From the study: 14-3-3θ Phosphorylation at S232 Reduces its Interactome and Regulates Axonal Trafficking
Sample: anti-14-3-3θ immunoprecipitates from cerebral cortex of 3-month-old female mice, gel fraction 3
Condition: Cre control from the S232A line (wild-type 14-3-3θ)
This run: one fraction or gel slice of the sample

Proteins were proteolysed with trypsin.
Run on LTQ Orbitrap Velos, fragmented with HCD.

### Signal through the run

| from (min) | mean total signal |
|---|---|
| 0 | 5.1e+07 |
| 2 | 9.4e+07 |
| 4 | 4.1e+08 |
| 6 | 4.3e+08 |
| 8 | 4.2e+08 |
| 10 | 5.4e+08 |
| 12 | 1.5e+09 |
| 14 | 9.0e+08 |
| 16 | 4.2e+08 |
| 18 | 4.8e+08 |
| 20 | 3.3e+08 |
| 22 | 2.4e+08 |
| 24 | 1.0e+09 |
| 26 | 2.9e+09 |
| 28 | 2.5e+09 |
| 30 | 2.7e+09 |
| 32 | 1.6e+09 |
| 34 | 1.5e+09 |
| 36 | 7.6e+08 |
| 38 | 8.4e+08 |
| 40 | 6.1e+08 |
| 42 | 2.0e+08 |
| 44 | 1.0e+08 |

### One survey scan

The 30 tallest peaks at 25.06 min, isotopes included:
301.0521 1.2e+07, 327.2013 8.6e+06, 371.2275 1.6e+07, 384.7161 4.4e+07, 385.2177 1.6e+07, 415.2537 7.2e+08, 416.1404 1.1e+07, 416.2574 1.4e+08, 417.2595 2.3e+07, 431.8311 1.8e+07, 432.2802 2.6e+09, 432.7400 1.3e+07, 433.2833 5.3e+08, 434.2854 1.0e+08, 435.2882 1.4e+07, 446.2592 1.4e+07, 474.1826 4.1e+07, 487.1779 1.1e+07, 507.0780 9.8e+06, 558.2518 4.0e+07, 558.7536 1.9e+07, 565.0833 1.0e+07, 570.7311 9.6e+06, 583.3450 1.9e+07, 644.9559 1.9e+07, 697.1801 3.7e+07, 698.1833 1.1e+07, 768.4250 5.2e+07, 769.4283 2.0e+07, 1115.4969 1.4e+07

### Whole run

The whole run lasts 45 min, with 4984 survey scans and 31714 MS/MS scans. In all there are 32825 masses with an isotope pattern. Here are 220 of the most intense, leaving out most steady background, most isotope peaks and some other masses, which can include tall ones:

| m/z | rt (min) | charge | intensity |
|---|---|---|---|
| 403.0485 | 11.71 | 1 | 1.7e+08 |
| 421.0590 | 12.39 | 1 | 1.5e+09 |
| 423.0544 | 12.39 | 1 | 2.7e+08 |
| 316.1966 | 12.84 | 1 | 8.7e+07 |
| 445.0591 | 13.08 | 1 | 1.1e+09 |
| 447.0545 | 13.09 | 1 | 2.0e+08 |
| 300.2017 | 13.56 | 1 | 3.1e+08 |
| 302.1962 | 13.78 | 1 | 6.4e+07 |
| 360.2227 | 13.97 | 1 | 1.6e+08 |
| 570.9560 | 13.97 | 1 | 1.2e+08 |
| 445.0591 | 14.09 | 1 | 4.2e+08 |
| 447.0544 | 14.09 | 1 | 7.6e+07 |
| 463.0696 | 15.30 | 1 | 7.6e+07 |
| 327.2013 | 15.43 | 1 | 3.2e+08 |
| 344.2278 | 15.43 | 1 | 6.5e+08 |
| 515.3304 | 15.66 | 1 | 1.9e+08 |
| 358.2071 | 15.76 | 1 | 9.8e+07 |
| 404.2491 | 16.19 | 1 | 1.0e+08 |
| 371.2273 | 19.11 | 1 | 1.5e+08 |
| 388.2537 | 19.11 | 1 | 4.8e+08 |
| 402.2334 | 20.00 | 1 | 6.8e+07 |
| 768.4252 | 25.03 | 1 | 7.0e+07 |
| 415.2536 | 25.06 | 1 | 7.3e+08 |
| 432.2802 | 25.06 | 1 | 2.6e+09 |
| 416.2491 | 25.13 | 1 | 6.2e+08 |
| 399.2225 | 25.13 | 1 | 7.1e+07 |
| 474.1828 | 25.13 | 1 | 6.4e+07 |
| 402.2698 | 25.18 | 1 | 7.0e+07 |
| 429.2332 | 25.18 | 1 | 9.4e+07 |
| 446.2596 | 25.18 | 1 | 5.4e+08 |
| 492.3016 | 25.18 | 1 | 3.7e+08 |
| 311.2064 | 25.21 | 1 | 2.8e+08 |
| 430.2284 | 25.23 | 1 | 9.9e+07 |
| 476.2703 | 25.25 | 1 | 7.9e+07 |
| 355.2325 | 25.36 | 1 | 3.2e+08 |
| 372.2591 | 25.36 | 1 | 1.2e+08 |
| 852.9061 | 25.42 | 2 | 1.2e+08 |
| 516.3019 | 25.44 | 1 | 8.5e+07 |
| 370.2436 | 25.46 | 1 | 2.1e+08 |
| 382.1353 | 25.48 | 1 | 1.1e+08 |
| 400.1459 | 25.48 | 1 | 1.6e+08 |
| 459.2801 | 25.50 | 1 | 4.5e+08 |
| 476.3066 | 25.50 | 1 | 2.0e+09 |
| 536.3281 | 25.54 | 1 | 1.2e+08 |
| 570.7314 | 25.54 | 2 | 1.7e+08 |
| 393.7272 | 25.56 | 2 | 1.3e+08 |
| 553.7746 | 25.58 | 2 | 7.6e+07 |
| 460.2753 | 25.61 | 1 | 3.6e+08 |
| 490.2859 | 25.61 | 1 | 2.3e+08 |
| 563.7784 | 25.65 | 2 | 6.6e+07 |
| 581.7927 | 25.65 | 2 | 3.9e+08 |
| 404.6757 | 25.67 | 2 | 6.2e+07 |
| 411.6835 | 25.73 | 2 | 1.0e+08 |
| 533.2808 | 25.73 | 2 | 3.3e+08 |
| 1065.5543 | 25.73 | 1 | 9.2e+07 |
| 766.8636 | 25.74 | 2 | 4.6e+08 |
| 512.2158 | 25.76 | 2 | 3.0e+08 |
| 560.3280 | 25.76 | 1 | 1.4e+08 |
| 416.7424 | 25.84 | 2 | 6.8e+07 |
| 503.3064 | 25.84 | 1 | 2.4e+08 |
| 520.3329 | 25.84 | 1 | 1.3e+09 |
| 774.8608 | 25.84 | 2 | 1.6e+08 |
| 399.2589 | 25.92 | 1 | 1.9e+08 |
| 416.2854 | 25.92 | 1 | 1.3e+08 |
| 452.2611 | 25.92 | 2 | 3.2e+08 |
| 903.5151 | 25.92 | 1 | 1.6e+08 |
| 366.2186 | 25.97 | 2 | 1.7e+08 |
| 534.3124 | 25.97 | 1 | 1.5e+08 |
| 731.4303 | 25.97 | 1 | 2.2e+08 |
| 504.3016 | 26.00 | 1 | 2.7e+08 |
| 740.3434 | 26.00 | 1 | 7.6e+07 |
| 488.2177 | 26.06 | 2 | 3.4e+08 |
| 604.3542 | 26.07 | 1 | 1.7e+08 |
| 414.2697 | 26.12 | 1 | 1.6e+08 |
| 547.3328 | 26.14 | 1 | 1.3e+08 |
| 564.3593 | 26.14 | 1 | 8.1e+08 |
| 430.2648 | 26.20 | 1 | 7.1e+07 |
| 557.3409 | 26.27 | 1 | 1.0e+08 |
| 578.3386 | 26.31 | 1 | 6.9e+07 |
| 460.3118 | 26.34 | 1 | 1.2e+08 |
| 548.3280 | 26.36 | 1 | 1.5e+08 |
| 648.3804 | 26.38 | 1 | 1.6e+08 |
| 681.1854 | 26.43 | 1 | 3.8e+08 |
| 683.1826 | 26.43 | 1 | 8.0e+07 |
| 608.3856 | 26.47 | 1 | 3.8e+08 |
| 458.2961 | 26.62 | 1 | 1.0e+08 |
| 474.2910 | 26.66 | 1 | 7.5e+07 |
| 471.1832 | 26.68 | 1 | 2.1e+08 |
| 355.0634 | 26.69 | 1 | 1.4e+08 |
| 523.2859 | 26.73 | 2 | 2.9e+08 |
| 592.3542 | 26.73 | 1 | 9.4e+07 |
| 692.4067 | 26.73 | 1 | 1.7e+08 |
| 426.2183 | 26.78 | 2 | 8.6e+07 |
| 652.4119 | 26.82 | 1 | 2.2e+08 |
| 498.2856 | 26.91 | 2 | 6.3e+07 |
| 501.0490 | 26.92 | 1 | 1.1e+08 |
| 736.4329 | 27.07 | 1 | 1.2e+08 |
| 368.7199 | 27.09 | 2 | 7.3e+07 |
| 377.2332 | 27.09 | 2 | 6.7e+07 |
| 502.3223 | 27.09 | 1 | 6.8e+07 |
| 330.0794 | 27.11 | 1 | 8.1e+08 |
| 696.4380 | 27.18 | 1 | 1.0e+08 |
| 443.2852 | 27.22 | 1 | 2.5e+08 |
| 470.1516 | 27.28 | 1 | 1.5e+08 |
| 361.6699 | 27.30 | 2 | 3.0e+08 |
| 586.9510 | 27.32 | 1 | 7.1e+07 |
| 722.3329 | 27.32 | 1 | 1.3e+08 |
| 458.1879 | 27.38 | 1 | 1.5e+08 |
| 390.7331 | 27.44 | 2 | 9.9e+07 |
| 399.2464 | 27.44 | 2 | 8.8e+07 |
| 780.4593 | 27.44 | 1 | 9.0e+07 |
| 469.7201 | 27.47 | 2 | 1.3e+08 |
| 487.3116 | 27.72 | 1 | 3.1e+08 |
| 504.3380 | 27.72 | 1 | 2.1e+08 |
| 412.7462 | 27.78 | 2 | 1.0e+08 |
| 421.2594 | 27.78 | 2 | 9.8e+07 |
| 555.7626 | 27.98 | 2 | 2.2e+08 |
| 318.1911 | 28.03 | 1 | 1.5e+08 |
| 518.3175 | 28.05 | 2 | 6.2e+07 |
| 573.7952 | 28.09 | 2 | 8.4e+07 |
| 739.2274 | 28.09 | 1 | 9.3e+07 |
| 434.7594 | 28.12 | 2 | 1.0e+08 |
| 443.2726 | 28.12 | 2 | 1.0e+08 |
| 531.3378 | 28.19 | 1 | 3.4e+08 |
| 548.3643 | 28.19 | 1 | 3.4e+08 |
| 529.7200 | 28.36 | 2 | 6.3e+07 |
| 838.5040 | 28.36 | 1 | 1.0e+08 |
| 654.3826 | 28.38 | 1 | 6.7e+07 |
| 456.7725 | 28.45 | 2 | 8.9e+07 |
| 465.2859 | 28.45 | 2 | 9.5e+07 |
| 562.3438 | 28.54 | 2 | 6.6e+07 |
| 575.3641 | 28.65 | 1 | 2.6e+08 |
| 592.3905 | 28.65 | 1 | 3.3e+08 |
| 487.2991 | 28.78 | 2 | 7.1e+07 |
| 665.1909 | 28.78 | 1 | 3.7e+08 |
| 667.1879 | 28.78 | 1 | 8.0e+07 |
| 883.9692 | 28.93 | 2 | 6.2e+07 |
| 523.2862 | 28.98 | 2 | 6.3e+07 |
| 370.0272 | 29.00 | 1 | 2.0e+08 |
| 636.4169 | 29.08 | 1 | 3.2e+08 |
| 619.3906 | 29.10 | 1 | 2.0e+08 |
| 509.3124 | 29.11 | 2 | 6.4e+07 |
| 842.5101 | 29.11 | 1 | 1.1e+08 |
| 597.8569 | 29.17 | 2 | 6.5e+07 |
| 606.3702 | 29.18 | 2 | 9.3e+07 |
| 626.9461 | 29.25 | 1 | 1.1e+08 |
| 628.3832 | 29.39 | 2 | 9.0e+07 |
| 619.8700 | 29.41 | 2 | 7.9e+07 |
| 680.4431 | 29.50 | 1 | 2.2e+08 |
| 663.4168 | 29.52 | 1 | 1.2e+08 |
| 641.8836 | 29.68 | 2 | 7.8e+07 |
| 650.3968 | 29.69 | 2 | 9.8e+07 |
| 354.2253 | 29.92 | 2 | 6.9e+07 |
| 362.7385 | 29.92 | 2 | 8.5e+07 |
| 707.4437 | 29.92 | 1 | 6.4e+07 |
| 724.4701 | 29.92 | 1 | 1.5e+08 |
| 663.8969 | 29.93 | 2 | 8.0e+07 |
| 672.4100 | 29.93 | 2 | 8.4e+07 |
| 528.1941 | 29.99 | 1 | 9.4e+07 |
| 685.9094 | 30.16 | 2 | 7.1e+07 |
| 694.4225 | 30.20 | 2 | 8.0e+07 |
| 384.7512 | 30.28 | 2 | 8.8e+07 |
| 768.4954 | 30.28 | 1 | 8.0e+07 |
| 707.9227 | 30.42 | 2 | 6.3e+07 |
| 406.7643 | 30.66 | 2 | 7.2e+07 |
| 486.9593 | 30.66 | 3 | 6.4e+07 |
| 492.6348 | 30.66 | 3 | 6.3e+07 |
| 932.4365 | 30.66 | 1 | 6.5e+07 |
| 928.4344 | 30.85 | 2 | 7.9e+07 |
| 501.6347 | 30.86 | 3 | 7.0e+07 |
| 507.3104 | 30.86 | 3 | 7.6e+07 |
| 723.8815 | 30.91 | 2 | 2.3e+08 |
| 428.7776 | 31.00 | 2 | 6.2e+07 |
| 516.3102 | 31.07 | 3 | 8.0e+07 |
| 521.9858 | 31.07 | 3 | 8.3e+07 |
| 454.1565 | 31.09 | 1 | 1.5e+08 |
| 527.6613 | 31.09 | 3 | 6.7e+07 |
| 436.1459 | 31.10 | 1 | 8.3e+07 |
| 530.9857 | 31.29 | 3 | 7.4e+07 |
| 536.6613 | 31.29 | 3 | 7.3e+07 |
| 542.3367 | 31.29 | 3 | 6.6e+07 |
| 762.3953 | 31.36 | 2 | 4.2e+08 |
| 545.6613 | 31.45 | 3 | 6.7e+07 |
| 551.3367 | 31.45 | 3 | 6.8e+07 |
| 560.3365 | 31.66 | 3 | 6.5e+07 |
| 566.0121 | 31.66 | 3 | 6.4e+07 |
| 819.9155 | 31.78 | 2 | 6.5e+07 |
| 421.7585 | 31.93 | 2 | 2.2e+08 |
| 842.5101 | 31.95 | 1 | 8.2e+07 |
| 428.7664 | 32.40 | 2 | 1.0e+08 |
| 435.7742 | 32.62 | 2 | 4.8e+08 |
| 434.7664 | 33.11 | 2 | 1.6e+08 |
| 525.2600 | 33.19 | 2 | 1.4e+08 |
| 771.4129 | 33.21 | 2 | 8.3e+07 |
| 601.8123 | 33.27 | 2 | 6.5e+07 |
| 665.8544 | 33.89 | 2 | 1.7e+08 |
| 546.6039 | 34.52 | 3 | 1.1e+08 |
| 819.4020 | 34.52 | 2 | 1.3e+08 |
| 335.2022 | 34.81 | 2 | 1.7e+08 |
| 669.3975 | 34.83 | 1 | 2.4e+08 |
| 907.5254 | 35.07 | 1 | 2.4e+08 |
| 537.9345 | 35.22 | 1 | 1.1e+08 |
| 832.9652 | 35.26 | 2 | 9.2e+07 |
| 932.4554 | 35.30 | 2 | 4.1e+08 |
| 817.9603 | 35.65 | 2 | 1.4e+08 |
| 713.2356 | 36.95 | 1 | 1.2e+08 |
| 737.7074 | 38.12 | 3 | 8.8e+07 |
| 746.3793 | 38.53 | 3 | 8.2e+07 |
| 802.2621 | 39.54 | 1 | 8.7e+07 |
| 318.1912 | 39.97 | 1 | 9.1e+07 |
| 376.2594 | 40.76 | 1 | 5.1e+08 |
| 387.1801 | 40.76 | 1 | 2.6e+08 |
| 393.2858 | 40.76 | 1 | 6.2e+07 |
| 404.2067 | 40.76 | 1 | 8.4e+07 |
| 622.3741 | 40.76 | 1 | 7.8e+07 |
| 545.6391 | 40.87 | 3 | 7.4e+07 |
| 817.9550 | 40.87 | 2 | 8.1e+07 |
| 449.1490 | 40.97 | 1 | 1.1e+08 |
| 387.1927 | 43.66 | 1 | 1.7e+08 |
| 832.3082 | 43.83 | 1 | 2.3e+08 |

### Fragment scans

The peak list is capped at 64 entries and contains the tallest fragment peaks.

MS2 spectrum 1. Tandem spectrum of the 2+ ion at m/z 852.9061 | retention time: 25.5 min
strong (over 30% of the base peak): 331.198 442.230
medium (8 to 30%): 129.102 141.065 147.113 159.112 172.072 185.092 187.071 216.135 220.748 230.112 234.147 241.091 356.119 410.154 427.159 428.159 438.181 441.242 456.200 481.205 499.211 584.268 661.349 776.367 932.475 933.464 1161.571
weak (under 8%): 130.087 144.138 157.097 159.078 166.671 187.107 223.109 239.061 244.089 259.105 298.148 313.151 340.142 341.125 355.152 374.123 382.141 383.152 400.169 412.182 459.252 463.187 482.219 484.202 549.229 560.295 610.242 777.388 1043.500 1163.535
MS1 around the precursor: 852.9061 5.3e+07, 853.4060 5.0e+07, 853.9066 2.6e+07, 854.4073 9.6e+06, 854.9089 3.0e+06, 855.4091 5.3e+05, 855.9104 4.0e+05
Peak assignments: {"y1 +K": 147.11, "y2 +S": 234.15, "y3 +P": 331.20, "y4 +Q": 459.25, "y5 +T": 560.30, "y6 +T": 661.35, "y7 +D": 776.37, "y9 +GV": 932.48, "y11 +TQ": 1161.57, "b2 +AD": 187.07, "b3 +G": 244.09, "y1-18": 129.10, "y1-17": 130.09, "y2-18": 216.14, "y4-18": 441.24, "y4-17": 442.23, "y10-17": 1043.50, "b5-18": 427.16, "a2": 159.08, "internal-GV": 157.10, "internal-SV-28": 159.11, "internal-GN": 172.07, "internal-PS": 185.09, "internal-SV": 187.11, "internal-TQ": 230.11, "internal-GNS-18": 241.09, "internal-GNS": 259.11, "internal-QPS": 313.15}
Leading candidate: ADGNSVTQGVDTTQPSK (99%)

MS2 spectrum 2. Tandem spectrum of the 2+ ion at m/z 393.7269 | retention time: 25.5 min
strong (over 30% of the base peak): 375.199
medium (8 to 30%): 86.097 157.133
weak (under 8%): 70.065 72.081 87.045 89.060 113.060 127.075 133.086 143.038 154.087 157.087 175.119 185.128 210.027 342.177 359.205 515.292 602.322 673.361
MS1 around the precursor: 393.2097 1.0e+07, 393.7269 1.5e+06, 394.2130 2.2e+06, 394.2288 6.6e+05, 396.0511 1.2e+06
Peak assignments: {"y1 +R": 175.12, "y3 +P[Oxidation]A": 359.21, "y5 +GV": 515.29, "y6 +S": 602.32, "y7 +A": 673.36, "b2 +LA": 185.13, "y3-17": 342.18, "a2": 157.13, "imm(P)": 70.07, "imm(V)": 72.08, "imm(L/I)": 86.10}
Leading candidate: LASGVP[Oxidation]AR (75%)
From: a variant or close relative of IgE L chain kappa (A0A0D5ZY64), if the peptide is right

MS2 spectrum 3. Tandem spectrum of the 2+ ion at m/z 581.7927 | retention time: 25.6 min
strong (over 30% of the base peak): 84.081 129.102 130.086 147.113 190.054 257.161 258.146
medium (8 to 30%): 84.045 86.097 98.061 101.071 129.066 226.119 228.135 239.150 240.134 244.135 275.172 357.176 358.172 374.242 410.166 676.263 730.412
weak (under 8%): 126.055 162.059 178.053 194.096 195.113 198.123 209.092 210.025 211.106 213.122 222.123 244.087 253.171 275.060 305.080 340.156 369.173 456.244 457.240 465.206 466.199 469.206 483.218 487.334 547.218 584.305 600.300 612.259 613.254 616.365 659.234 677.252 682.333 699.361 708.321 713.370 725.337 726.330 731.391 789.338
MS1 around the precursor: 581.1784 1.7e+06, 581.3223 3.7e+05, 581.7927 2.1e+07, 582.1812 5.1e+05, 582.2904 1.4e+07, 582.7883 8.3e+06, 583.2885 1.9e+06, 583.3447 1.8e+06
Peak assignments: {"y1 +K": 147.11, "y2 +Q": 275.17, "y3 +V": 374.24, "y5 +EL": 616.37, "y6 +N": 730.41, "b1 +[Acetyl]-M[Oxidation]": 190.05, "b2 +D": 305.08, "b4 +KN": 547.22, "b5 +E": 676.26, "b6 +L": 789.34, "y1-18": 129.10, "y1-17": 130.09, "y2-18": 257.16, "y2-17": 258.15, "b4-64": 483.22, "b5-64": 612.26, "b5-17": 659.23, "a1": 162.06, "internal-NEL": 357.18, "internal-DKN": 358.17, "internal-NELV": 456.24, "imm(E-18)": 84.05, "imm(K-17)": 84.08, "imm(L/I)": 86.10, "imm(Q)": 101.07}
Leading candidate: [Acetyl]-M[Oxidation]DKNELVQK (99%)
From: 14-3-3 protein zeta/delta (Ywhaz, P63101)

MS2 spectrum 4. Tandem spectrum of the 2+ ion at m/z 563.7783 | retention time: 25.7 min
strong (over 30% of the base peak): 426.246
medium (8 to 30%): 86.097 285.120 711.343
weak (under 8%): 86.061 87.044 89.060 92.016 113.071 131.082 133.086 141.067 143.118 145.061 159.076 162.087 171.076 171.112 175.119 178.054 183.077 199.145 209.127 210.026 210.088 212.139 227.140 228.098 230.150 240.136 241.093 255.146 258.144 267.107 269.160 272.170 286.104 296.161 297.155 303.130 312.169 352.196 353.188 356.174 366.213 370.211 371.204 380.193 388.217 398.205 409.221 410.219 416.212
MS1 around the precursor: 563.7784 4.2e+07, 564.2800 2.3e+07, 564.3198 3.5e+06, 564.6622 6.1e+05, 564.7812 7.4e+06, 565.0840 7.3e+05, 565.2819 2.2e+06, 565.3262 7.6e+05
Peak assignments: {"y1 +R": 175.12, "y2 +P": 272.17, "y4 +PG": 426.25, "y7 +P[Oxidation]GD": 711.34, "y7^2": 356.17, "b2 +GT": 159.08, "b4 +SG": 303.13, "b5 +L": 416.21, "y2-17": 255.15, "y3-17": 312.17, "y4-17": 409.22, "b2-18": 141.07, "b3-18": 228.10, "b4-18": 285.12, "b5-18": 398.21, "a2": 131.08, "a5": 388.22, "internal-GL-28": 143.12, "internal-SG": 145.06, "internal-P[Oxidation]G": 171.08, "internal-GL": 171.11, "internal-LP[Oxidation]-28": 199.15, "internal-LP[Oxidation]": 227.14, "internal-SGL-18": 240.14, "internal-SGL": 258.14, "internal-P[Oxidation]GD": 286.10, "imm(L/I)": 86.10}
Leading candidate: GTSGLP[Oxidation]GDPGPR (70%)
From: Complement C1q subcomponent subunit C (C1qc, Q02105), if the peptide is right

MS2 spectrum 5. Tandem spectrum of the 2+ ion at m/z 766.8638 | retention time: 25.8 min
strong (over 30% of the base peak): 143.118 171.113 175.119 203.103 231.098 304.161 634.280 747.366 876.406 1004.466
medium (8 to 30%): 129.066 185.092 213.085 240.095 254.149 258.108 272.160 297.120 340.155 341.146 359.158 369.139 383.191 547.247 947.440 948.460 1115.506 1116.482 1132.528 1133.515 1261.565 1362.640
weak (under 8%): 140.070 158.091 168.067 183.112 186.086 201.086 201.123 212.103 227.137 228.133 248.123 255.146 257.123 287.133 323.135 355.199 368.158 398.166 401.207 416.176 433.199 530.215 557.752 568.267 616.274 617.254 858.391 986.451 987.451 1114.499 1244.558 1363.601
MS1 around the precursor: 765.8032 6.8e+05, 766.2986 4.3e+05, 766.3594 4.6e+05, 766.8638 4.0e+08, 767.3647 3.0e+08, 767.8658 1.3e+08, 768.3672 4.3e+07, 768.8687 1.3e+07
Peak assignments: {"y1 +R": 175.12, "y2 +E": 304.16, "y3 +E": 433.20, "y4 +N": 547.25, "y5 +S": 634.28, "y6 +L": 747.37, "y7 +E": 876.41, "y8 +A": 947.44, "y9 +G": 1004.47, "y10 +Q": 1132.53, "y11 +E": 1261.57, "b2 +AV": 171.11, "b3 +T": 272.16, "b4 +E": 401.21, "y1-17": 158.09, "y2-17": 287.13, "y3-17": 416.18, "y4-17": 530.22, "y5-18": 616.27, "y5-17": 617.25, "y7-18": 858.39, "y9-18": 986.45, "y10-17": 1115.51, "b3-18": 254.15, "b4-18": 383.19, "b6-18": 568.27, "a2": 143.12, "internal-GA": 129.07, "internal-VT-18": 183.11, "internal-QG": 186.09, "internal-AE": 201.09, "internal-VT": 201.12, "internal-TE-28": 203.10, "internal-TE-18": 213.09, "internal-TE": 231.10, "internal-QGA": 257.12, "internal-EQ": 258.11, "internal-TEQ-18": 341.15, "internal-TEQ": 359.16, "y9-18 13C": 987.45}
Leading candidate: AVTEQGAELSNEER (99%)
From: 14-3-3 protein theta (Ywhaq, P68254)

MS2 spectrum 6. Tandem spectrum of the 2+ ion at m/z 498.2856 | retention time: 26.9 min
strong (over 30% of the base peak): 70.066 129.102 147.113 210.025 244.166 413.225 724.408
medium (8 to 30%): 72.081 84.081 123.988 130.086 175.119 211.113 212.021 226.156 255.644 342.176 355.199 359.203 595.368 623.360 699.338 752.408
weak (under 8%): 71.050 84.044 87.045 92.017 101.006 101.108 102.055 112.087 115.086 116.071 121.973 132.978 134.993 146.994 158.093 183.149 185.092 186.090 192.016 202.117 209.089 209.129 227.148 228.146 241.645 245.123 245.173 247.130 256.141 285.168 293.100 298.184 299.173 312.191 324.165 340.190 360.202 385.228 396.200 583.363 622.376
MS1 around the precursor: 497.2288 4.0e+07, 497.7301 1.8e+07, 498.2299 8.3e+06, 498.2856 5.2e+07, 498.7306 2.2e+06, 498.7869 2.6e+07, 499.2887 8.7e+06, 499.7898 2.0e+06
Peak assignments: {"y1 +K": 147.11, "y2 +P": 244.17, "b2 +AR": 228.15, "b3 +G": 285.17, "b4 +Q": 413.23, "b5^2 +P": 255.64, "b6 +L": 623.36, "b6^2": 312.19, "b7 +E": 752.41, "y1-18": 129.10, "y1-17": 130.09, "y2-18": 226.16, "y3-18": 355.20, "b4-17": 396.20, "b5-17^2": 247.13, "a4": 385.23, "a6": 595.37, "a7": 724.41, "internal-PLE": 340.19, "imm(P)": 70.07, "imm(E-18)": 84.04, "imm(K-17)": 84.08, "imm(K)": 101.11, "imm(E)": 102.06, "imm(R-17)": 112.09}
Leading candidate: ARGQPLEPK (99%)

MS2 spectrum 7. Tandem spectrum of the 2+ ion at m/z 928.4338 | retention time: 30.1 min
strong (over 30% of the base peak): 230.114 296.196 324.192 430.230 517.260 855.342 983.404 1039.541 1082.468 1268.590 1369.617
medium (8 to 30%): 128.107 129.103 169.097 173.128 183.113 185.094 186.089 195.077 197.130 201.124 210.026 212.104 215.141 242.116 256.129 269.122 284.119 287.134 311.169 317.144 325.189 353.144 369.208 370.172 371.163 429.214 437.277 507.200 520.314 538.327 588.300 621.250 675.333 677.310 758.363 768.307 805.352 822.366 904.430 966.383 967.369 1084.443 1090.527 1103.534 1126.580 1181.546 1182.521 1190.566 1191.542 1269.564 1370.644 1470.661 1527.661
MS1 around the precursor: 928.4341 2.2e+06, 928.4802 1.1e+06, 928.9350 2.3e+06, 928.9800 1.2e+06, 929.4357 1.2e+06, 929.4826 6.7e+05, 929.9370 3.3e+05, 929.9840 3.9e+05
Peak assignments: {"y4": 507.20, "y5 +N": 621.25, "y6 +F": 768.31, "y7 +S": 855.34, "y8 +Q": 983.40, "y9 +V": 1082.47, "y10 +V": 1181.55, "y11 +S": 1268.59, "y12 +T": 1369.62, "y13 +T": 1470.66, "b2 +VT": 201.12, "b6": 588.30, "b7 +S": 675.33, "y8-17": 966.38, "b2-18": 183.11, "b3-18": 311.17, "a2": 173.13, "internal-TQG": 287.13}
Leading candidate: VTQGTTSVVQSFNRGDC[Carbamidomethyl] (99%)

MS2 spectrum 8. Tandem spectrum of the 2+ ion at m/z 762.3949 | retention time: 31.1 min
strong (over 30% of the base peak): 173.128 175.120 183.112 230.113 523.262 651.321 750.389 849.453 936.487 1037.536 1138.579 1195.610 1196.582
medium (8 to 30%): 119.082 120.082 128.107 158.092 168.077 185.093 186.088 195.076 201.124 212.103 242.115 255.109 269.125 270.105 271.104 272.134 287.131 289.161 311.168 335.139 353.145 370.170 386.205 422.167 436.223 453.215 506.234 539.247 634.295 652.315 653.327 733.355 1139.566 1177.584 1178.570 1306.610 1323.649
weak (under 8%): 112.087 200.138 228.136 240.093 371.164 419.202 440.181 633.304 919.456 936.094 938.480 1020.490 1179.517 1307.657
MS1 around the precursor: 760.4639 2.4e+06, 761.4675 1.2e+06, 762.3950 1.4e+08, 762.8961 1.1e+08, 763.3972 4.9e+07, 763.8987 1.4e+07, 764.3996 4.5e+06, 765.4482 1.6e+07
Relative to scan 7, this peptide measures about 332.08 Da lighter. Shared peaks include scan 7's b2. Shifted by that mass: that scan's y4 to 175.12 (y1 here), y6 to 436.22 (y3 here), y7 to 523.26 (y4 here), y8 to 651.32 (y5 here), y9 to 750.39 (y6 here).
Peak assignments: {"y1 +R": 175.12, "y2 +N": 289.16, "y3 +F": 436.22, "y4 +S": 523.26, "y5 +Q": 651.32, "y6 +V": 750.39, "y7 +V": 849.45, "y8 +S": 936.49, "y9 +T": 1037.54, "y10 +T": 1138.58, "y11 +G": 1195.61, "y12 +Q": 1323.65, "b2 +VT": 201.12, "b4 +QG": 386.21, "y1-17": 158.09, "y2-17": 272.13, "y3-17": 419.20, "y4-17": 506.23, "y5-18": 633.30, "y5-17": 634.30, "y6-17": 733.36, "y8-17": 919.46, "y11-18": 1177.58, "y11-17": 1178.57, "y12-18^2": 653.33, "b2-18": 183.11, "b3-18": 311.17, "a2": 173.13, "internal-QG": 186.09, "internal-VQ-28": 200.14, "internal-TQ-18": 212.10, "internal-VQ": 228.14, "internal-TQ": 230.11, "imm(R-17)": 112.09, "imm(F)": 120.08}
Leading candidate: VTQGTTSVVQSFNR (99%)

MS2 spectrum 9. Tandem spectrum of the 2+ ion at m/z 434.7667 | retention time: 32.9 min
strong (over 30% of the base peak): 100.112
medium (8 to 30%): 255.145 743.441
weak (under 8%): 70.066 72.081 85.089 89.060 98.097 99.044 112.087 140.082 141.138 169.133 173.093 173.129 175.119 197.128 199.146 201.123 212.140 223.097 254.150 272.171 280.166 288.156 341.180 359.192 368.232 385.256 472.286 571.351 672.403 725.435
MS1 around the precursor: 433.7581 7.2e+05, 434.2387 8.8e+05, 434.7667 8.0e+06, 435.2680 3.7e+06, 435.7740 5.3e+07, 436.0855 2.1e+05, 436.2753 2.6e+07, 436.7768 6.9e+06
Peak assignments: {"y1 +R": 175.12, "y2 +P": 272.17, "y4 +IS": 472.29, "y5 +V": 571.35, "b2 +LS": 201.12, "y2-17": 255.15, "b3-18": 280.17, "a2": 173.13, "imm(P)": 70.07, "imm(V)": 72.08, "imm(R-17)": 112.09}
Leading candidate: LSPVISPR (95%)
From: Phosphodiesterase (Pde4d, F6QFD1)

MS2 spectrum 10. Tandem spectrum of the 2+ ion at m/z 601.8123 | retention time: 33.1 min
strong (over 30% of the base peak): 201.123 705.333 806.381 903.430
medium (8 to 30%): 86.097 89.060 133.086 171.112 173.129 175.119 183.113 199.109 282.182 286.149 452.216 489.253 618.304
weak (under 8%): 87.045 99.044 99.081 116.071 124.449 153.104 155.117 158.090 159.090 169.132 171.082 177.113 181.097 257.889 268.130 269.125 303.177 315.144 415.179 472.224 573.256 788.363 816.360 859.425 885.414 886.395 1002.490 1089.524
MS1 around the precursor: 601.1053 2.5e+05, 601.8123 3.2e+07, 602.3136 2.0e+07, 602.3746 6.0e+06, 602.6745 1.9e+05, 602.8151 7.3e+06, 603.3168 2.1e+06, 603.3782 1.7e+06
Peak assignments: {"y1 +R": 175.12, "y2 +Q": 303.18, "y3 +W": 489.25, "y4 +E": 618.30, "y5 +S": 705.33, "y6 +T": 806.38, "y7 +P": 903.43, "y7^2": 452.22, "y8 +V": 1002.49, "y9 +S": 1089.52, "b2 +LS": 201.12, "y1-17": 158.09, "y2-17": 286.15, "y3-17": 472.22, "y6-18": 788.36, "y7-18": 885.41, "y7-17": 886.40, "b2-18": 183.11, "b3-18": 282.18, "a2": 173.13, "internal-PT-28": 171.11, "internal-PT-18": 181.10, "internal-PT": 199.11, "internal-WQ": 315.14, "internal-PTSE": 415.18, "imm(L/I)": 86.10, "imm(W)": 159.09}
Leading candidate: LSVPTSEWQR (99%)

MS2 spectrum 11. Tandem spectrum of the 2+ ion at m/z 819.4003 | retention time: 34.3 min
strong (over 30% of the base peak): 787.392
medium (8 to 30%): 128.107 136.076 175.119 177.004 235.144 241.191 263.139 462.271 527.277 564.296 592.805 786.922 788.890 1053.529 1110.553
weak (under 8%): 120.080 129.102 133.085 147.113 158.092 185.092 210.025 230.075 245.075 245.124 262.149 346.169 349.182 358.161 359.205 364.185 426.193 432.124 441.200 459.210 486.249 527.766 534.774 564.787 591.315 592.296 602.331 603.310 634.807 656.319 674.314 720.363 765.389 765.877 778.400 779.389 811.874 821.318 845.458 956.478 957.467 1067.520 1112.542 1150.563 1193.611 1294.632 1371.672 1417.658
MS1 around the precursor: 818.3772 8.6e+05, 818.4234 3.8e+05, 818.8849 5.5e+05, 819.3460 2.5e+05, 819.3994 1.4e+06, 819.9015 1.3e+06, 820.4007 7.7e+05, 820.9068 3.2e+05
Peak assignments: {"y1 +R": 175.12, "y2 +S": 262.15, "y3 +S": 349.18, "y4 +L": 462.27, "y5 +E": 591.32, "y6 +E": 720.36, "y10^2": 564.30, "b2 +VY": 263.14, "b3 +T": 364.19, "y1-17": 158.09, "y8-17": 956.48, "y9-17": 1053.53, "y9-17^2": 527.28, "y10-17": 1110.55, "b2-18": 245.12, "b3-18": 346.17, "b10-64": 1112.54, "a2": 235.14, "internal-EELS": 459.21, "imm(Y)": 136.08}
Leading candidate: VYTM[Oxidation]GPPREELSSR (99%)

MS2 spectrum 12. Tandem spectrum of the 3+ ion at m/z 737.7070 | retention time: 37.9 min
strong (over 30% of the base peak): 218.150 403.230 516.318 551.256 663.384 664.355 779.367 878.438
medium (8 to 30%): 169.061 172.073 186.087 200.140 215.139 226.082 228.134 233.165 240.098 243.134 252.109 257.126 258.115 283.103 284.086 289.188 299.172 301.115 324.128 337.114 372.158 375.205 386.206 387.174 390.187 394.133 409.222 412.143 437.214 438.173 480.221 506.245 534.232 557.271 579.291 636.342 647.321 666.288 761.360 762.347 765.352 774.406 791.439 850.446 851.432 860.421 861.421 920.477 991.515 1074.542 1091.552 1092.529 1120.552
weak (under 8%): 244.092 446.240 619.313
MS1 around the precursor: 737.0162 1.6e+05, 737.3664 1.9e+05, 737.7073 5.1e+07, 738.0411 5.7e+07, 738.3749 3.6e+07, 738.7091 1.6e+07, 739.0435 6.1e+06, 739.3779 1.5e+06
Peak assignments: {"y2 +AK": 218.15, "y3 +A": 289.19, "y4 +N": 403.23, "y5 +I": 516.32, "y6 +F": 663.38, "y7 +Q": 791.44, "y8 +E": 920.48, "y10 +GN": 1091.55, "b4": 437.21, "b5 +N": 551.26, "b7 +ID": 779.37, "b7^2": 390.19, "b8 +V": 878.44, "b9 +L": 991.52, "b10 +E": 1120.55, "y2-18": 200.14, "y4-17": 386.21, "y7-17": 774.41, "b5-17": 534.23, "b6-17": 647.32, "b7-18": 761.36, "b7-17": 762.35, "b8-18": 860.42, "b8-17": 861.42, "a4": 409.22, "a8": 850.45, "internal-GN": 172.07, "internal-NA": 186.09, "internal-LE-28": 215.14, "internal-NE-18": 226.08, "internal-NI": 228.13, "internal-LE": 243.13, "internal-NE": 244.09, "internal-HN": 252.11, "internal-NAA": 257.13, "internal-EGN-18": 283.10, "internal-INA": 299.17, "internal-EGN": 301.12, "internal-GEH": 324.13, "internal-FIN": 375.21, "internal-GEHN": 438.17, "internal-FINA": 446.24, "internal-HNID": 480.22}
Leading candidate: LGEHNIDVLEGNEQFINAAK (99%)
From: Trypsin (P00761, Sus scrofa), a common contaminant

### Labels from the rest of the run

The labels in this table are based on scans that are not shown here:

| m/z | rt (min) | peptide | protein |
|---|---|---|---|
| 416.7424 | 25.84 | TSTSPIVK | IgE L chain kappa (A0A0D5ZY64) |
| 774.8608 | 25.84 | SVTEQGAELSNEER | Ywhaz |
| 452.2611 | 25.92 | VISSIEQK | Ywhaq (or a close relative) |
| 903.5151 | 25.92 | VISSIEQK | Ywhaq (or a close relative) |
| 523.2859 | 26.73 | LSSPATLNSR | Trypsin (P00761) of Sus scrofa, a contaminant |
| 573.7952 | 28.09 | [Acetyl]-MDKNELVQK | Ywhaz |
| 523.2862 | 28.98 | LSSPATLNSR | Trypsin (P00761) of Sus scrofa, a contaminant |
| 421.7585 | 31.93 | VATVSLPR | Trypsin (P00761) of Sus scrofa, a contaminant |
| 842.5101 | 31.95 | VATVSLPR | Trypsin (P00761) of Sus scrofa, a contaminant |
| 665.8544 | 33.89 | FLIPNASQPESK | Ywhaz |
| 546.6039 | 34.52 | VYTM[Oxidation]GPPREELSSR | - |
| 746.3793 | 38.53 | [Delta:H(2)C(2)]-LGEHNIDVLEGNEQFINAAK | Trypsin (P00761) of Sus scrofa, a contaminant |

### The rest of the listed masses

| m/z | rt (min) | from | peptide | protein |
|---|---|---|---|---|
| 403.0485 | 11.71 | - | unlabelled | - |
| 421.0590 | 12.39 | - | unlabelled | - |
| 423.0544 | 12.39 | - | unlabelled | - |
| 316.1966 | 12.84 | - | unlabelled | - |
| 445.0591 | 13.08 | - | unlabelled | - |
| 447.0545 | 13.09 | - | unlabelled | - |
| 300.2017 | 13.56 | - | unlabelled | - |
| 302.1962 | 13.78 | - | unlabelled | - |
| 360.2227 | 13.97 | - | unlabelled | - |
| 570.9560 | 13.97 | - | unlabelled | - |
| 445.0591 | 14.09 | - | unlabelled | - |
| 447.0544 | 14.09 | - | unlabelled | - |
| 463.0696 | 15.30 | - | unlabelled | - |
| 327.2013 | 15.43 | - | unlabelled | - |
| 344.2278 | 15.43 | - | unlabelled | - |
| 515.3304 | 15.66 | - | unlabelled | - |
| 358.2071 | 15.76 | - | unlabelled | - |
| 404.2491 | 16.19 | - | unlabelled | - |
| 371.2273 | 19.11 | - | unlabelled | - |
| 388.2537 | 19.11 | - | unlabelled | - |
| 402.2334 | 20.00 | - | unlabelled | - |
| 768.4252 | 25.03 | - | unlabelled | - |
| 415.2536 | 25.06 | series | probably an ethoxylated polymer, in a series 44.026 Da apart in neutral mass | - |
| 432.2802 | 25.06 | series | probably an ethoxylated polymer, in a series 44.026 Da apart in neutral mass | - |
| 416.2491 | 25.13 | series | probably an ethoxylated polymer, in a series 44.026 Da apart in neutral mass | - |
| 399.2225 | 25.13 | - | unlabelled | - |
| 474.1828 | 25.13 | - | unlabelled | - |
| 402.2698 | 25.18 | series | probably an ethoxylated polymer, in a series 44.026 Da apart in neutral mass | - |
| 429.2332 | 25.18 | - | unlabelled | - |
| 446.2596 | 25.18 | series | probably an ethoxylated polymer, in a series 44.026 Da apart in neutral mass | - |
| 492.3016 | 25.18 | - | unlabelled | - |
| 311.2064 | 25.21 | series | probably an ethoxylated polymer, in a series 44.026 Da apart in neutral mass | - |
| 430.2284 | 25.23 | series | probably an ethoxylated polymer, in a series 44.026 Da apart in neutral mass | - |
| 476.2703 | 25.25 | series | probably an ethoxylated polymer, in a series 44.026 Da apart in neutral mass | - |
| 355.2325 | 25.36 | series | probably an ethoxylated polymer, in a series 44.026 Da apart in neutral mass | - |
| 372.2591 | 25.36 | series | probably an ethoxylated polymer, in a series 44.026 Da apart in neutral mass | - |
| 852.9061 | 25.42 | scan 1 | ADGNSVTQGVDTTQPSK | - |
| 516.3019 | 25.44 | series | probably an ethoxylated polymer, in a series 44.026 Da apart in neutral mass | - |
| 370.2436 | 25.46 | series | probably an ethoxylated polymer, in a series 44.026 Da apart in neutral mass | - |
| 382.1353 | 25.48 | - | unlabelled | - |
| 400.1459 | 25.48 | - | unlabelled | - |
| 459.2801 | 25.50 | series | probably an ethoxylated polymer, in a series 44.026 Da apart in neutral mass | - |
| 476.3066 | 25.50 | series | probably an ethoxylated polymer, in a series 44.026 Da apart in neutral mass | - |
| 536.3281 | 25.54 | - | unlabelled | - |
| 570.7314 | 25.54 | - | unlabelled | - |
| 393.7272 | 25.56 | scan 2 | LASGVP[Oxidation]AR (uncertain) | a variant or close relative of IgE L chain kappa (A0A0D5ZY64), if the peptide is right |
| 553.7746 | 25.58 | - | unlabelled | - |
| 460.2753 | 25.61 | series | probably an ethoxylated polymer, in a series 44.026 Da apart in neutral mass | - |
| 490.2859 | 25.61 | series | probably an ethoxylated polymer, in a series 44.026 Da apart in neutral mass | - |
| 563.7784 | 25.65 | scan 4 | GTSGLP[Oxidation]GDPGPR (uncertain) | C1qc, if the peptide is right |
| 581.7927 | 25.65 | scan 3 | [Acetyl]-M[Oxidation]DKNELVQK | Ywhaz |
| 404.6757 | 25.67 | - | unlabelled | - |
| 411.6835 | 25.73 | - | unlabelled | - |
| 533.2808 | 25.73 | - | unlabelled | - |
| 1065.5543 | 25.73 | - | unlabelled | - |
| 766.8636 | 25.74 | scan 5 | AVTEQGAELSNEER | Ywhaq |
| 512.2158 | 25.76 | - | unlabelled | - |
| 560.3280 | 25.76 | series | probably an ethoxylated polymer, in a series 44.026 Da apart in neutral mass | - |
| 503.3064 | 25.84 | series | probably an ethoxylated polymer, in a series 44.026 Da apart in neutral mass | - |
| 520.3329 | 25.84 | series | probably an ethoxylated polymer, in a series 44.026 Da apart in neutral mass | - |
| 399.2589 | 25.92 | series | probably an ethoxylated polymer, in a series 44.026 Da apart in neutral mass | - |
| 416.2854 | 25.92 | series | probably an ethoxylated polymer, in a series 44.026 Da apart in neutral mass | - |
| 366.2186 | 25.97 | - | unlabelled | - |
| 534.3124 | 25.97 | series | probably an ethoxylated polymer, in a series 44.026 Da apart in neutral mass | - |
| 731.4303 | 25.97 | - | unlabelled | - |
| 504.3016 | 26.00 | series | probably an ethoxylated polymer, in a series 44.026 Da apart in neutral mass | - |
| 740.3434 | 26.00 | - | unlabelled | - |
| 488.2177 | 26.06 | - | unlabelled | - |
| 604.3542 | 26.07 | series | probably an ethoxylated polymer, in a series 44.026 Da apart in neutral mass | - |
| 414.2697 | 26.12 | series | probably an ethoxylated polymer, in a series 44.026 Da apart in neutral mass | - |
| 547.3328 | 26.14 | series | probably an ethoxylated polymer, in a series 44.026 Da apart in neutral mass | - |
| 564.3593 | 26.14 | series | probably an ethoxylated polymer, in a series 44.026 Da apart in neutral mass | - |
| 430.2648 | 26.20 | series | probably an ethoxylated polymer, in a series 44.026 Da apart in neutral mass | - |
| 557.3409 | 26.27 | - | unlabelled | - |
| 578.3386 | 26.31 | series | probably an ethoxylated polymer, in a series 44.026 Da apart in neutral mass | - |
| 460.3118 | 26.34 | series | probably an ethoxylated polymer, in a series 44.026 Da apart in neutral mass | - |
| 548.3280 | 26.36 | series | probably an ethoxylated polymer, in a series 44.026 Da apart in neutral mass | - |
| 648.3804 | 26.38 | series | probably an ethoxylated polymer, in a series 44.026 Da apart in neutral mass | - |
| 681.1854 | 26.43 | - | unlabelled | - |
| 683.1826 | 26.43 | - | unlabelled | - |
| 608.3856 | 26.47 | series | probably an ethoxylated polymer, in a series 44.026 Da apart in neutral mass | - |
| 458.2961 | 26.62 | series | probably an ethoxylated polymer, in a series 44.026 Da apart in neutral mass | - |
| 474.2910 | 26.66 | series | probably an ethoxylated polymer, in a series 44.026 Da apart in neutral mass | - |
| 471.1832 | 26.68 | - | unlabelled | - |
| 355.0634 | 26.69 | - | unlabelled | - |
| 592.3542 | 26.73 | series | probably an ethoxylated polymer, in a series 44.026 Da apart in neutral mass | - |
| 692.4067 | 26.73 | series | probably an ethoxylated polymer, in a series 44.026 Da apart in neutral mass | - |
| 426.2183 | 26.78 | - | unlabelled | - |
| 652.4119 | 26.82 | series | probably an ethoxylated polymer, in a series 44.026 Da apart in neutral mass | - |
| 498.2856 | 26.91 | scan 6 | ARGQPLEPK | - |
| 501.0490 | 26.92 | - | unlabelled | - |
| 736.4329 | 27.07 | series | probably an ethoxylated polymer, in a series 44.026 Da apart in neutral mass | - |
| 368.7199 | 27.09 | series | probably an ethoxylated polymer, in a series 44.026 Da apart in neutral mass | - |
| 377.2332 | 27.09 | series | probably an ethoxylated polymer, in a series 44.026 Da apart in neutral mass | - |
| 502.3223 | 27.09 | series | probably an ethoxylated polymer, in a series 44.026 Da apart in neutral mass | - |
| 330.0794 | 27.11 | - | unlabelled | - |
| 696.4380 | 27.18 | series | probably an ethoxylated polymer, in a series 44.026 Da apart in neutral mass | - |
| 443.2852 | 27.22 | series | probably an ethoxylated polymer, in a series 44.026 Da apart in neutral mass | - |
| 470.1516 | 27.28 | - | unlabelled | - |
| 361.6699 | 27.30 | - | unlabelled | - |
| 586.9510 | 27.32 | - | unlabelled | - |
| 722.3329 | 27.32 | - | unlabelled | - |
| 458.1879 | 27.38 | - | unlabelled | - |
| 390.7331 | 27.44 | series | probably an ethoxylated polymer, in a series 44.026 Da apart in neutral mass | - |
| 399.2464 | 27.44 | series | probably an ethoxylated polymer, in a series 44.026 Da apart in neutral mass | - |
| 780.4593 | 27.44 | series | probably an ethoxylated polymer, in a series 44.026 Da apart in neutral mass | - |
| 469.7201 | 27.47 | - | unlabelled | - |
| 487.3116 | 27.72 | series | probably an ethoxylated polymer, in a series 44.026 Da apart in neutral mass | - |
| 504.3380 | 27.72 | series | probably an ethoxylated polymer, in a series 44.026 Da apart in neutral mass | - |
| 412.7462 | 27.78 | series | probably an ethoxylated polymer, in a series 44.026 Da apart in neutral mass | - |
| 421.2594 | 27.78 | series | probably an ethoxylated polymer, in a series 44.026 Da apart in neutral mass | - |
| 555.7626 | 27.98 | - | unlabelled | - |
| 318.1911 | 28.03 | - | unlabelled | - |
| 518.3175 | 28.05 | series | probably an ethoxylated polymer, in a series 44.026 Da apart in neutral mass | - |
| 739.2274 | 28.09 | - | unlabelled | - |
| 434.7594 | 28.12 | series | probably an ethoxylated polymer, in a series 44.026 Da apart in neutral mass | - |
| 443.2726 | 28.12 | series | probably an ethoxylated polymer, in a series 44.026 Da apart in neutral mass | - |
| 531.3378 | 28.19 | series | probably an ethoxylated polymer, in a series 44.026 Da apart in neutral mass | - |
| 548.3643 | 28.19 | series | probably an ethoxylated polymer, in a series 44.026 Da apart in neutral mass | - |
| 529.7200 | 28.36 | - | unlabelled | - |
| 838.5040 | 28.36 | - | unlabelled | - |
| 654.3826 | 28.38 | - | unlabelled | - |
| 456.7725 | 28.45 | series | probably an ethoxylated polymer, in a series 44.026 Da apart in neutral mass | - |
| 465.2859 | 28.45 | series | probably an ethoxylated polymer, in a series 44.026 Da apart in neutral mass | - |
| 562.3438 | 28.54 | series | probably an ethoxylated polymer, in a series 44.026 Da apart in neutral mass | - |
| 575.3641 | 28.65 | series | probably an ethoxylated polymer, in a series 44.026 Da apart in neutral mass | - |
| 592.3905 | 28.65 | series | probably an ethoxylated polymer, in a series 44.026 Da apart in neutral mass | - |
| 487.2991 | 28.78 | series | probably an ethoxylated polymer, in a series 44.026 Da apart in neutral mass | - |
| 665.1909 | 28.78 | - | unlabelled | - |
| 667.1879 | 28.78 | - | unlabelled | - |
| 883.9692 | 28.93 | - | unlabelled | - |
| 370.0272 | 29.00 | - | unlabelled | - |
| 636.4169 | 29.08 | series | probably an ethoxylated polymer, in a series 44.026 Da apart in neutral mass | - |
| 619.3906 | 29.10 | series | probably an ethoxylated polymer, in a series 44.026 Da apart in neutral mass | - |
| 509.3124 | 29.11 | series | probably an ethoxylated polymer, in a series 44.026 Da apart in neutral mass | - |
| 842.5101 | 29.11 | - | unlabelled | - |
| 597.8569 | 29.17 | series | probably an ethoxylated polymer, in a series 44.026 Da apart in neutral mass | - |
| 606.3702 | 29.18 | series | probably an ethoxylated polymer, in a series 44.026 Da apart in neutral mass | - |
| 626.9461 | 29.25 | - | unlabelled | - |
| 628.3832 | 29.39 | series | probably an ethoxylated polymer, in a series 44.026 Da apart in neutral mass | - |
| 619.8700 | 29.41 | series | probably an ethoxylated polymer, in a series 44.026 Da apart in neutral mass | - |
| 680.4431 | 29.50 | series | probably an ethoxylated polymer, in a series 44.026 Da apart in neutral mass | - |
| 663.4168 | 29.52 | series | probably an ethoxylated polymer, in a series 44.026 Da apart in neutral mass | - |
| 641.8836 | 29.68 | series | probably an ethoxylated polymer, in a series 44.026 Da apart in neutral mass | - |
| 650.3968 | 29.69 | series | probably an ethoxylated polymer, in a series 44.026 Da apart in neutral mass | - |
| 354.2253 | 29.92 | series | probably an ethoxylated polymer, in a series 44.026 Da apart in neutral mass | - |
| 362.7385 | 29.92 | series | probably an ethoxylated polymer, in a series 44.026 Da apart in neutral mass | - |
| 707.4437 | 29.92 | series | probably an ethoxylated polymer, in a series 44.026 Da apart in neutral mass | - |
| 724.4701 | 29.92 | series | probably an ethoxylated polymer, in a series 44.026 Da apart in neutral mass | - |
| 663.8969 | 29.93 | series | probably an ethoxylated polymer, in a series 44.026 Da apart in neutral mass | - |
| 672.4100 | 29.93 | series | probably an ethoxylated polymer, in a series 44.026 Da apart in neutral mass | - |
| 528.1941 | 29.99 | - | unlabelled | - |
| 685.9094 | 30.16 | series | probably an ethoxylated polymer, in a series 44.026 Da apart in neutral mass | - |
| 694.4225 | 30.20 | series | probably an ethoxylated polymer, in a series 44.026 Da apart in neutral mass | - |
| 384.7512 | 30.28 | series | probably an ethoxylated polymer, in a series 44.026 Da apart in neutral mass | - |
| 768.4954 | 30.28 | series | probably an ethoxylated polymer, in a series 44.026 Da apart in neutral mass | - |
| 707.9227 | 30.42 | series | probably an ethoxylated polymer, in a series 44.026 Da apart in neutral mass | - |
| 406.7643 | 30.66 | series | probably an ethoxylated polymer, in a series 44.026 Da apart in neutral mass | - |
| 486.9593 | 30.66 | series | probably an ethoxylated polymer, in a series 44.026 Da apart in neutral mass | - |
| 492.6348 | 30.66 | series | probably an ethoxylated polymer, in a series 44.026 Da apart in neutral mass | - |
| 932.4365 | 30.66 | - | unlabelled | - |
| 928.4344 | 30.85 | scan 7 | VTQGTTSVVQSFNRGDC[Carbamidomethyl] | - |
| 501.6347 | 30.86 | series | probably an ethoxylated polymer, in a series 44.026 Da apart in neutral mass | - |
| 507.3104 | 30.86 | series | probably an ethoxylated polymer, in a series 44.026 Da apart in neutral mass | - |
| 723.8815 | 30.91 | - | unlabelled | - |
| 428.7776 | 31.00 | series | probably an ethoxylated polymer, in a series 44.026 Da apart in neutral mass | - |
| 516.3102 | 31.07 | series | probably an ethoxylated polymer, in a series 44.026 Da apart in neutral mass | - |
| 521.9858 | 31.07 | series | probably an ethoxylated polymer, in a series 44.026 Da apart in neutral mass | - |
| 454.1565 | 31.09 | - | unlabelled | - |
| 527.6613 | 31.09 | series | probably an ethoxylated polymer, in a series 44.026 Da apart in neutral mass | - |
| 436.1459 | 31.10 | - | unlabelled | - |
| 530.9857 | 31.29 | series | probably an ethoxylated polymer, in a series 44.026 Da apart in neutral mass | - |
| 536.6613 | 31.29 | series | probably an ethoxylated polymer, in a series 44.026 Da apart in neutral mass | - |
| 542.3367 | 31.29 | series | probably an ethoxylated polymer, in a series 44.026 Da apart in neutral mass | - |
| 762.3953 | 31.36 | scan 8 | VTQGTTSVVQSFNR | - |
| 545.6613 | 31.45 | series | probably an ethoxylated polymer, in a series 44.026 Da apart in neutral mass | - |
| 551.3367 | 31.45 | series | probably an ethoxylated polymer, in a series 44.026 Da apart in neutral mass | - |
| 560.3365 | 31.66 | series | probably an ethoxylated polymer, in a series 44.026 Da apart in neutral mass | - |
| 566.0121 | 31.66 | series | probably an ethoxylated polymer, in a series 44.026 Da apart in neutral mass | - |
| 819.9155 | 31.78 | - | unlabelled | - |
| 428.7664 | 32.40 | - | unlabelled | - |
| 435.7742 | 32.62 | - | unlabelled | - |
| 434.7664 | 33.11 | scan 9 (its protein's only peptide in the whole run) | LSPVISPR | Pde4d (rests on one peptide) |
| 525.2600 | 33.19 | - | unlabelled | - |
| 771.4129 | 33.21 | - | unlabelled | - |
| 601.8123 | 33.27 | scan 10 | LSVPTSEWQR | - |
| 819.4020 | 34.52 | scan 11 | VYTM[Oxidation]GPPREELSSR | - |
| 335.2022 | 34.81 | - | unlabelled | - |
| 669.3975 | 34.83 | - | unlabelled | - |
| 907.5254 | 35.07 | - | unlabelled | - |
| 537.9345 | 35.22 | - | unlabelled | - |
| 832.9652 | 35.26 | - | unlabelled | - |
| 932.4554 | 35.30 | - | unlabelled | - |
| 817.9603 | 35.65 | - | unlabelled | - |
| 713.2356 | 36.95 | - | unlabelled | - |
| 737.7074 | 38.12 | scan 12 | LGEHNIDVLEGNEQFINAAK | Trypsin (P00761) of Sus scrofa, a contaminant |
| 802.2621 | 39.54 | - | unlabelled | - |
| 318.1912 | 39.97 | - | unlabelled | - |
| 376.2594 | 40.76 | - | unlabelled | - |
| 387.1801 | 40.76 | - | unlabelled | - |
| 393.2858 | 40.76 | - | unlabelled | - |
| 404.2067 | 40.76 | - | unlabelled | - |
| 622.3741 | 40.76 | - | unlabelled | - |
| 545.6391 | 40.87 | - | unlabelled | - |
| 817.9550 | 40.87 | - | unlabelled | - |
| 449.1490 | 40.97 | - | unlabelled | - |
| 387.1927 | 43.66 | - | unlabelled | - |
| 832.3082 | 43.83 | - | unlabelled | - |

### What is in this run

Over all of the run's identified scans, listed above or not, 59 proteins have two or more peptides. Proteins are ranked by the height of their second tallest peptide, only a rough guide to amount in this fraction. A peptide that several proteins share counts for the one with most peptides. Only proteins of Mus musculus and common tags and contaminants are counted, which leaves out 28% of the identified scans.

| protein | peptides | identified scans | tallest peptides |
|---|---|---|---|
| 14-3-3 protein theta (Ywhaq, P68254) | 42 | 497 | 4.6e+08 3.2e+08 3.0e+08 |
| Trypsin (P00761, Sus scrofa), a common contaminant | 14 | 138 | 4.0e+08 2.9e+08 8.8e+07 |
| 14-3-3 protein zeta/delta (Ywhaz, P63101) | 26 | 193 | 3.9e+08 1.7e+08 1.6e+08 |
| IgE L chain kappa (A0A0D5ZY64) | 15 | 49 | 1.3e+08 6.8e+07 9.3e+06 |
| Immunoglobulin G-binding protein G (spg, P06654, Streptococcus sp.), a common contaminant | 7 | 55 | 3.9e+07 3.1e+07 2.8e+07 |
| Complement C1q subcomponent subunit C (C1qc, Q02105) | 7 | 55 | 6.6e+07 3.0e+07 2.2e+07 |
| 14-3-3 protein beta/alpha (Ywhab, Q9CQV8) | 11 | 46 | 5.4e+07 2.2e+07 1.1e+07 |
| Complement C1q subcomponent subunit B (C1qb, P14106) | 7 | 28 | 5.9e+07 1.8e+07 1.0e+07 |
| Complement C1q subcomponent subunit A (C1qa, P98086) | 8 | 28 | 1.7e+07 1.5e+07 1.0e+07 |
| Myelin basic protein (Mbp, P04370) | 8 | 73 | 1.9e+07 1.3e+07 1.0e+07 |
| 14-3-3 protein gamma (Ywhag, P61982) | 9 | 57 | 5.1e+07 1.0e+07 7.7e+06 |
| 14-3-3 protein epsilon (Ywhae, P62259) | 9 | 40 | 1.0e+07 7.5e+06 3.6e+06 |
| Isoform 4 of Myelin basic protein (Mbp, P04370-4) | 3 | 8 | 1.7e+07 6.1e+06 2.1e+06 |
| Tubulin alpha-1A chain (Tuba1a, P68369) (or a close relative) | 11 | 31 | 6.7e+06 5.7e+06 2.1e+06 |
| Tubulin beta-2A chain (Tubb2a, Q7TMM9) | 17 | 47 | 6.9e+06 5.6e+06 2.7e+06 |
| Myelin proteolipid protein (Plp1, P60202) | 3 | 5 | 4.5e+06 3.3e+06 1.2e+06 |
| Actin, cytoplasmic 2 (Actg1, P63260) (or a close relative) | 10 | 31 | 5.3e+06 3.2e+06 2.4e+06 |
| Immunoglobulin heavy constant gamma 2B (Ighg2b, P01867) | 2 | 3 | 4.3e+06 3.1e+06 |
| Keratin, type II cytoskeletal 1 (KRT1, P04264, Homo sapiens), a common contaminant | 16 | 30 | 4.4e+06 2.9e+06 2.5e+06 |
| Calcium/calmodulin-dependent protein kinase type II subunit alpha (Camk2a, P11798) | 5 | 10 | 2.7e+06 2.4e+06 2.0e+06 |
| Keratin, type I cytoskeletal 9 (KRT9, P35527, Homo sapiens), a common contaminant | 7 | 8 | 2.9e+06 2.4e+06 1.6e+06 |
| ADP/ATP translocase 2 (Slc25a5, P51881) | 2 | 4 | 2.4e+06 2.3e+06 |
| Beta-globin (Hbb-bs, A8DUK4) | 8 | 23 | 2.9e+06 2.2e+06 2.0e+06 |
| 14-3-3 protein eta (Ywhah, P68510) | 9 | 25 | 7.6e+06 2.1e+06 1.5e+06 |
| Keratin, type I cytoskeletal 10 (KRT10, P13645, Homo sapiens), a common contaminant | 10 | 18 | 4.1e+06 2.1e+06 1.2e+06 |
| ADP/ATP translocase 1 (Slc25a4, P48962) | 9 | 20 | 2.5e+06 2.0e+06 1.5e+06 |
| Tubulin beta-4B chain (Tubb4b, P68372) (or a close relative) | 3 | 8 | 2.0e+06 2.0e+06 1.1e+06 |
| Alpha globin 1 (Hba-a1, Q91VB8) | 4 | 7 | 2.6e+07 2.0e+06 4.2e+05 |
| Tubulin alpha-4A chain (Tuba4a, P68368) | 3 | 6 | 2.1e+06 2.0e+06 1.2e+06 |
| Glyceraldehyde-3-phosphate dehydrogenase (Gapdh, P16858) | 7 | 15 | 4.2e+06 1.9e+06 1.4e+06 |
| Immunoglobulin kappa variable 4-57 (Igkv4-57, A0A0A6YYE7) | 2 | 5 | 3.9e+06 1.7e+06 |
| Synaptogyrin-3 (Syngr3, Q8R191) | 3 | 3 | 3.0e+06 1.7e+06 9.1e+05 |
| Immunoglobulin kappa chain variable 9-120 (Igkv9-120, P01639) | 5 | 9 | 1.5e+06 1.4e+06 1.3e+06 |
| Calcium/calmodulin-dependent protein kinase type II subunit beta (Camk2b, P28652) | 4 | 5 | 1.7e+06 1.4e+06 1.1e+06 |
| Cofilin-1 (Cfl1, P18760) | 2 | 4 | 6.5e+06 1.1e+06 |
| Keratin, type II cytoskeletal 2 epidermal (KRT2, P35908, Homo sapiens), a common contaminant | 6 | 9 | 1.8e+06 1.0e+06 9.8e+05 |
| Histone H4 (H4c1, P62806) | 3 | 6 | 1.4e+06 9.9e+05 1.6e+05 |
| Anti-human Langerin 2G3 lambda chain (G0YP42) | 3 | 5 | 2.3e+06 9.8e+05 4.9e+05 |
| Peroxiredoxin-5, mitochondrial (Prdx5, P99029) | 4 | 5 | 1.0e+06 9.6e+05 5.0e+05 |
| Peptidyl-prolyl cis-trans isomerase A (Ppia, P17742) | 2 | 4 | 9.6e+05 9.1e+05 |
| Histone H2A type 1-B (H2ac4, C0HKE1) (or a close relative) | 2 | 2 | 1.4e+06 8.7e+05 |
| Tubulin polymerization-promoting protein (Tppp, Q7TQD2) | 2 | 2 | 1.8e+06 8.6e+05 |
| Microtubule-associated protein 2 (Map2, P20357) | 2 | 2 | 1.2e+06 7.9e+05 |
| ATP synthase F(1) complex subunit gamma, mitochondrial (Atp5f1c, Q91VR2) | 3 | 5 | 1.2e+06 7.0e+05 5.0e+05 |
| L-lactate dehydrogenase A chain (Ldha, P06151) | 3 | 3 | 1.1e+06 6.7e+05 0 |
| V-type proton ATPase subunit E 1 (Atp6v1e1, P50518) | 2 | 2 | 1.6e+06 6.7e+05 |
| Tubulin beta-5 chain (Tubb5, P99024) | 2 | 2 | 1.1e+06 6.7e+05 |
| Protein phosphatase 3 catalytic subunit alpha (Ppp3ca, P63328) | 2 | 2 | 8.3e+05 6.3e+05 |
| ATP synthase peripheral stalk subunit OSCP, mitochondrial (Atp5po, Q9DB20) | 2 | 3 | 6.9e+05 5.7e+05 |
| Non-selective voltage-gated ion channel VDAC1 (Vdac1, Q60932) | 3 | 6 | 1.5e+06 5.5e+05 4.5e+05 |
| Ig kappa chain V-III region PC 7043 (P01665) | 2 | 4 | 3.3e+06 5.5e+05 |
| Ras-related protein Rab-3A (Rab3a, P63011) | 3 | 6 | 1.4e+06 5.0e+05 3.5e+05 |
| Malate dehydrogenase, mitochondrial (Mdh2, P08249) | 3 | 3 | 5.3e+05 5.0e+05 4.5e+05 |
| Histone H3.3 (H3-3a, P84244) (or a close relative) | 2 | 2 | 1.0e+06 4.6e+05 |
| F-actin-capping protein subunit alpha-2 (Capza2, P47754) | 2 | 2 | 8.7e+05 4.2e+05 |
| Tubulin beta-3 chain (Tubb3, Q9ERD7) | 2 | 2 | 5.1e+05 1.9e+05 |
| Glutathione S-transferase P 1 (Gstp1, P19157) | 2 | 3 | 5.8e+05 1.7e+05 |
| Peroxiredoxin-2 (Prdx2, Q61171) | 2 | 3 | 6.7e+05 1.2e+05 |
| Non-selective voltage-gated ion channel VDAC2 (Vdac2, Q60930) | 2 | 2 | 1.0e+06 0 |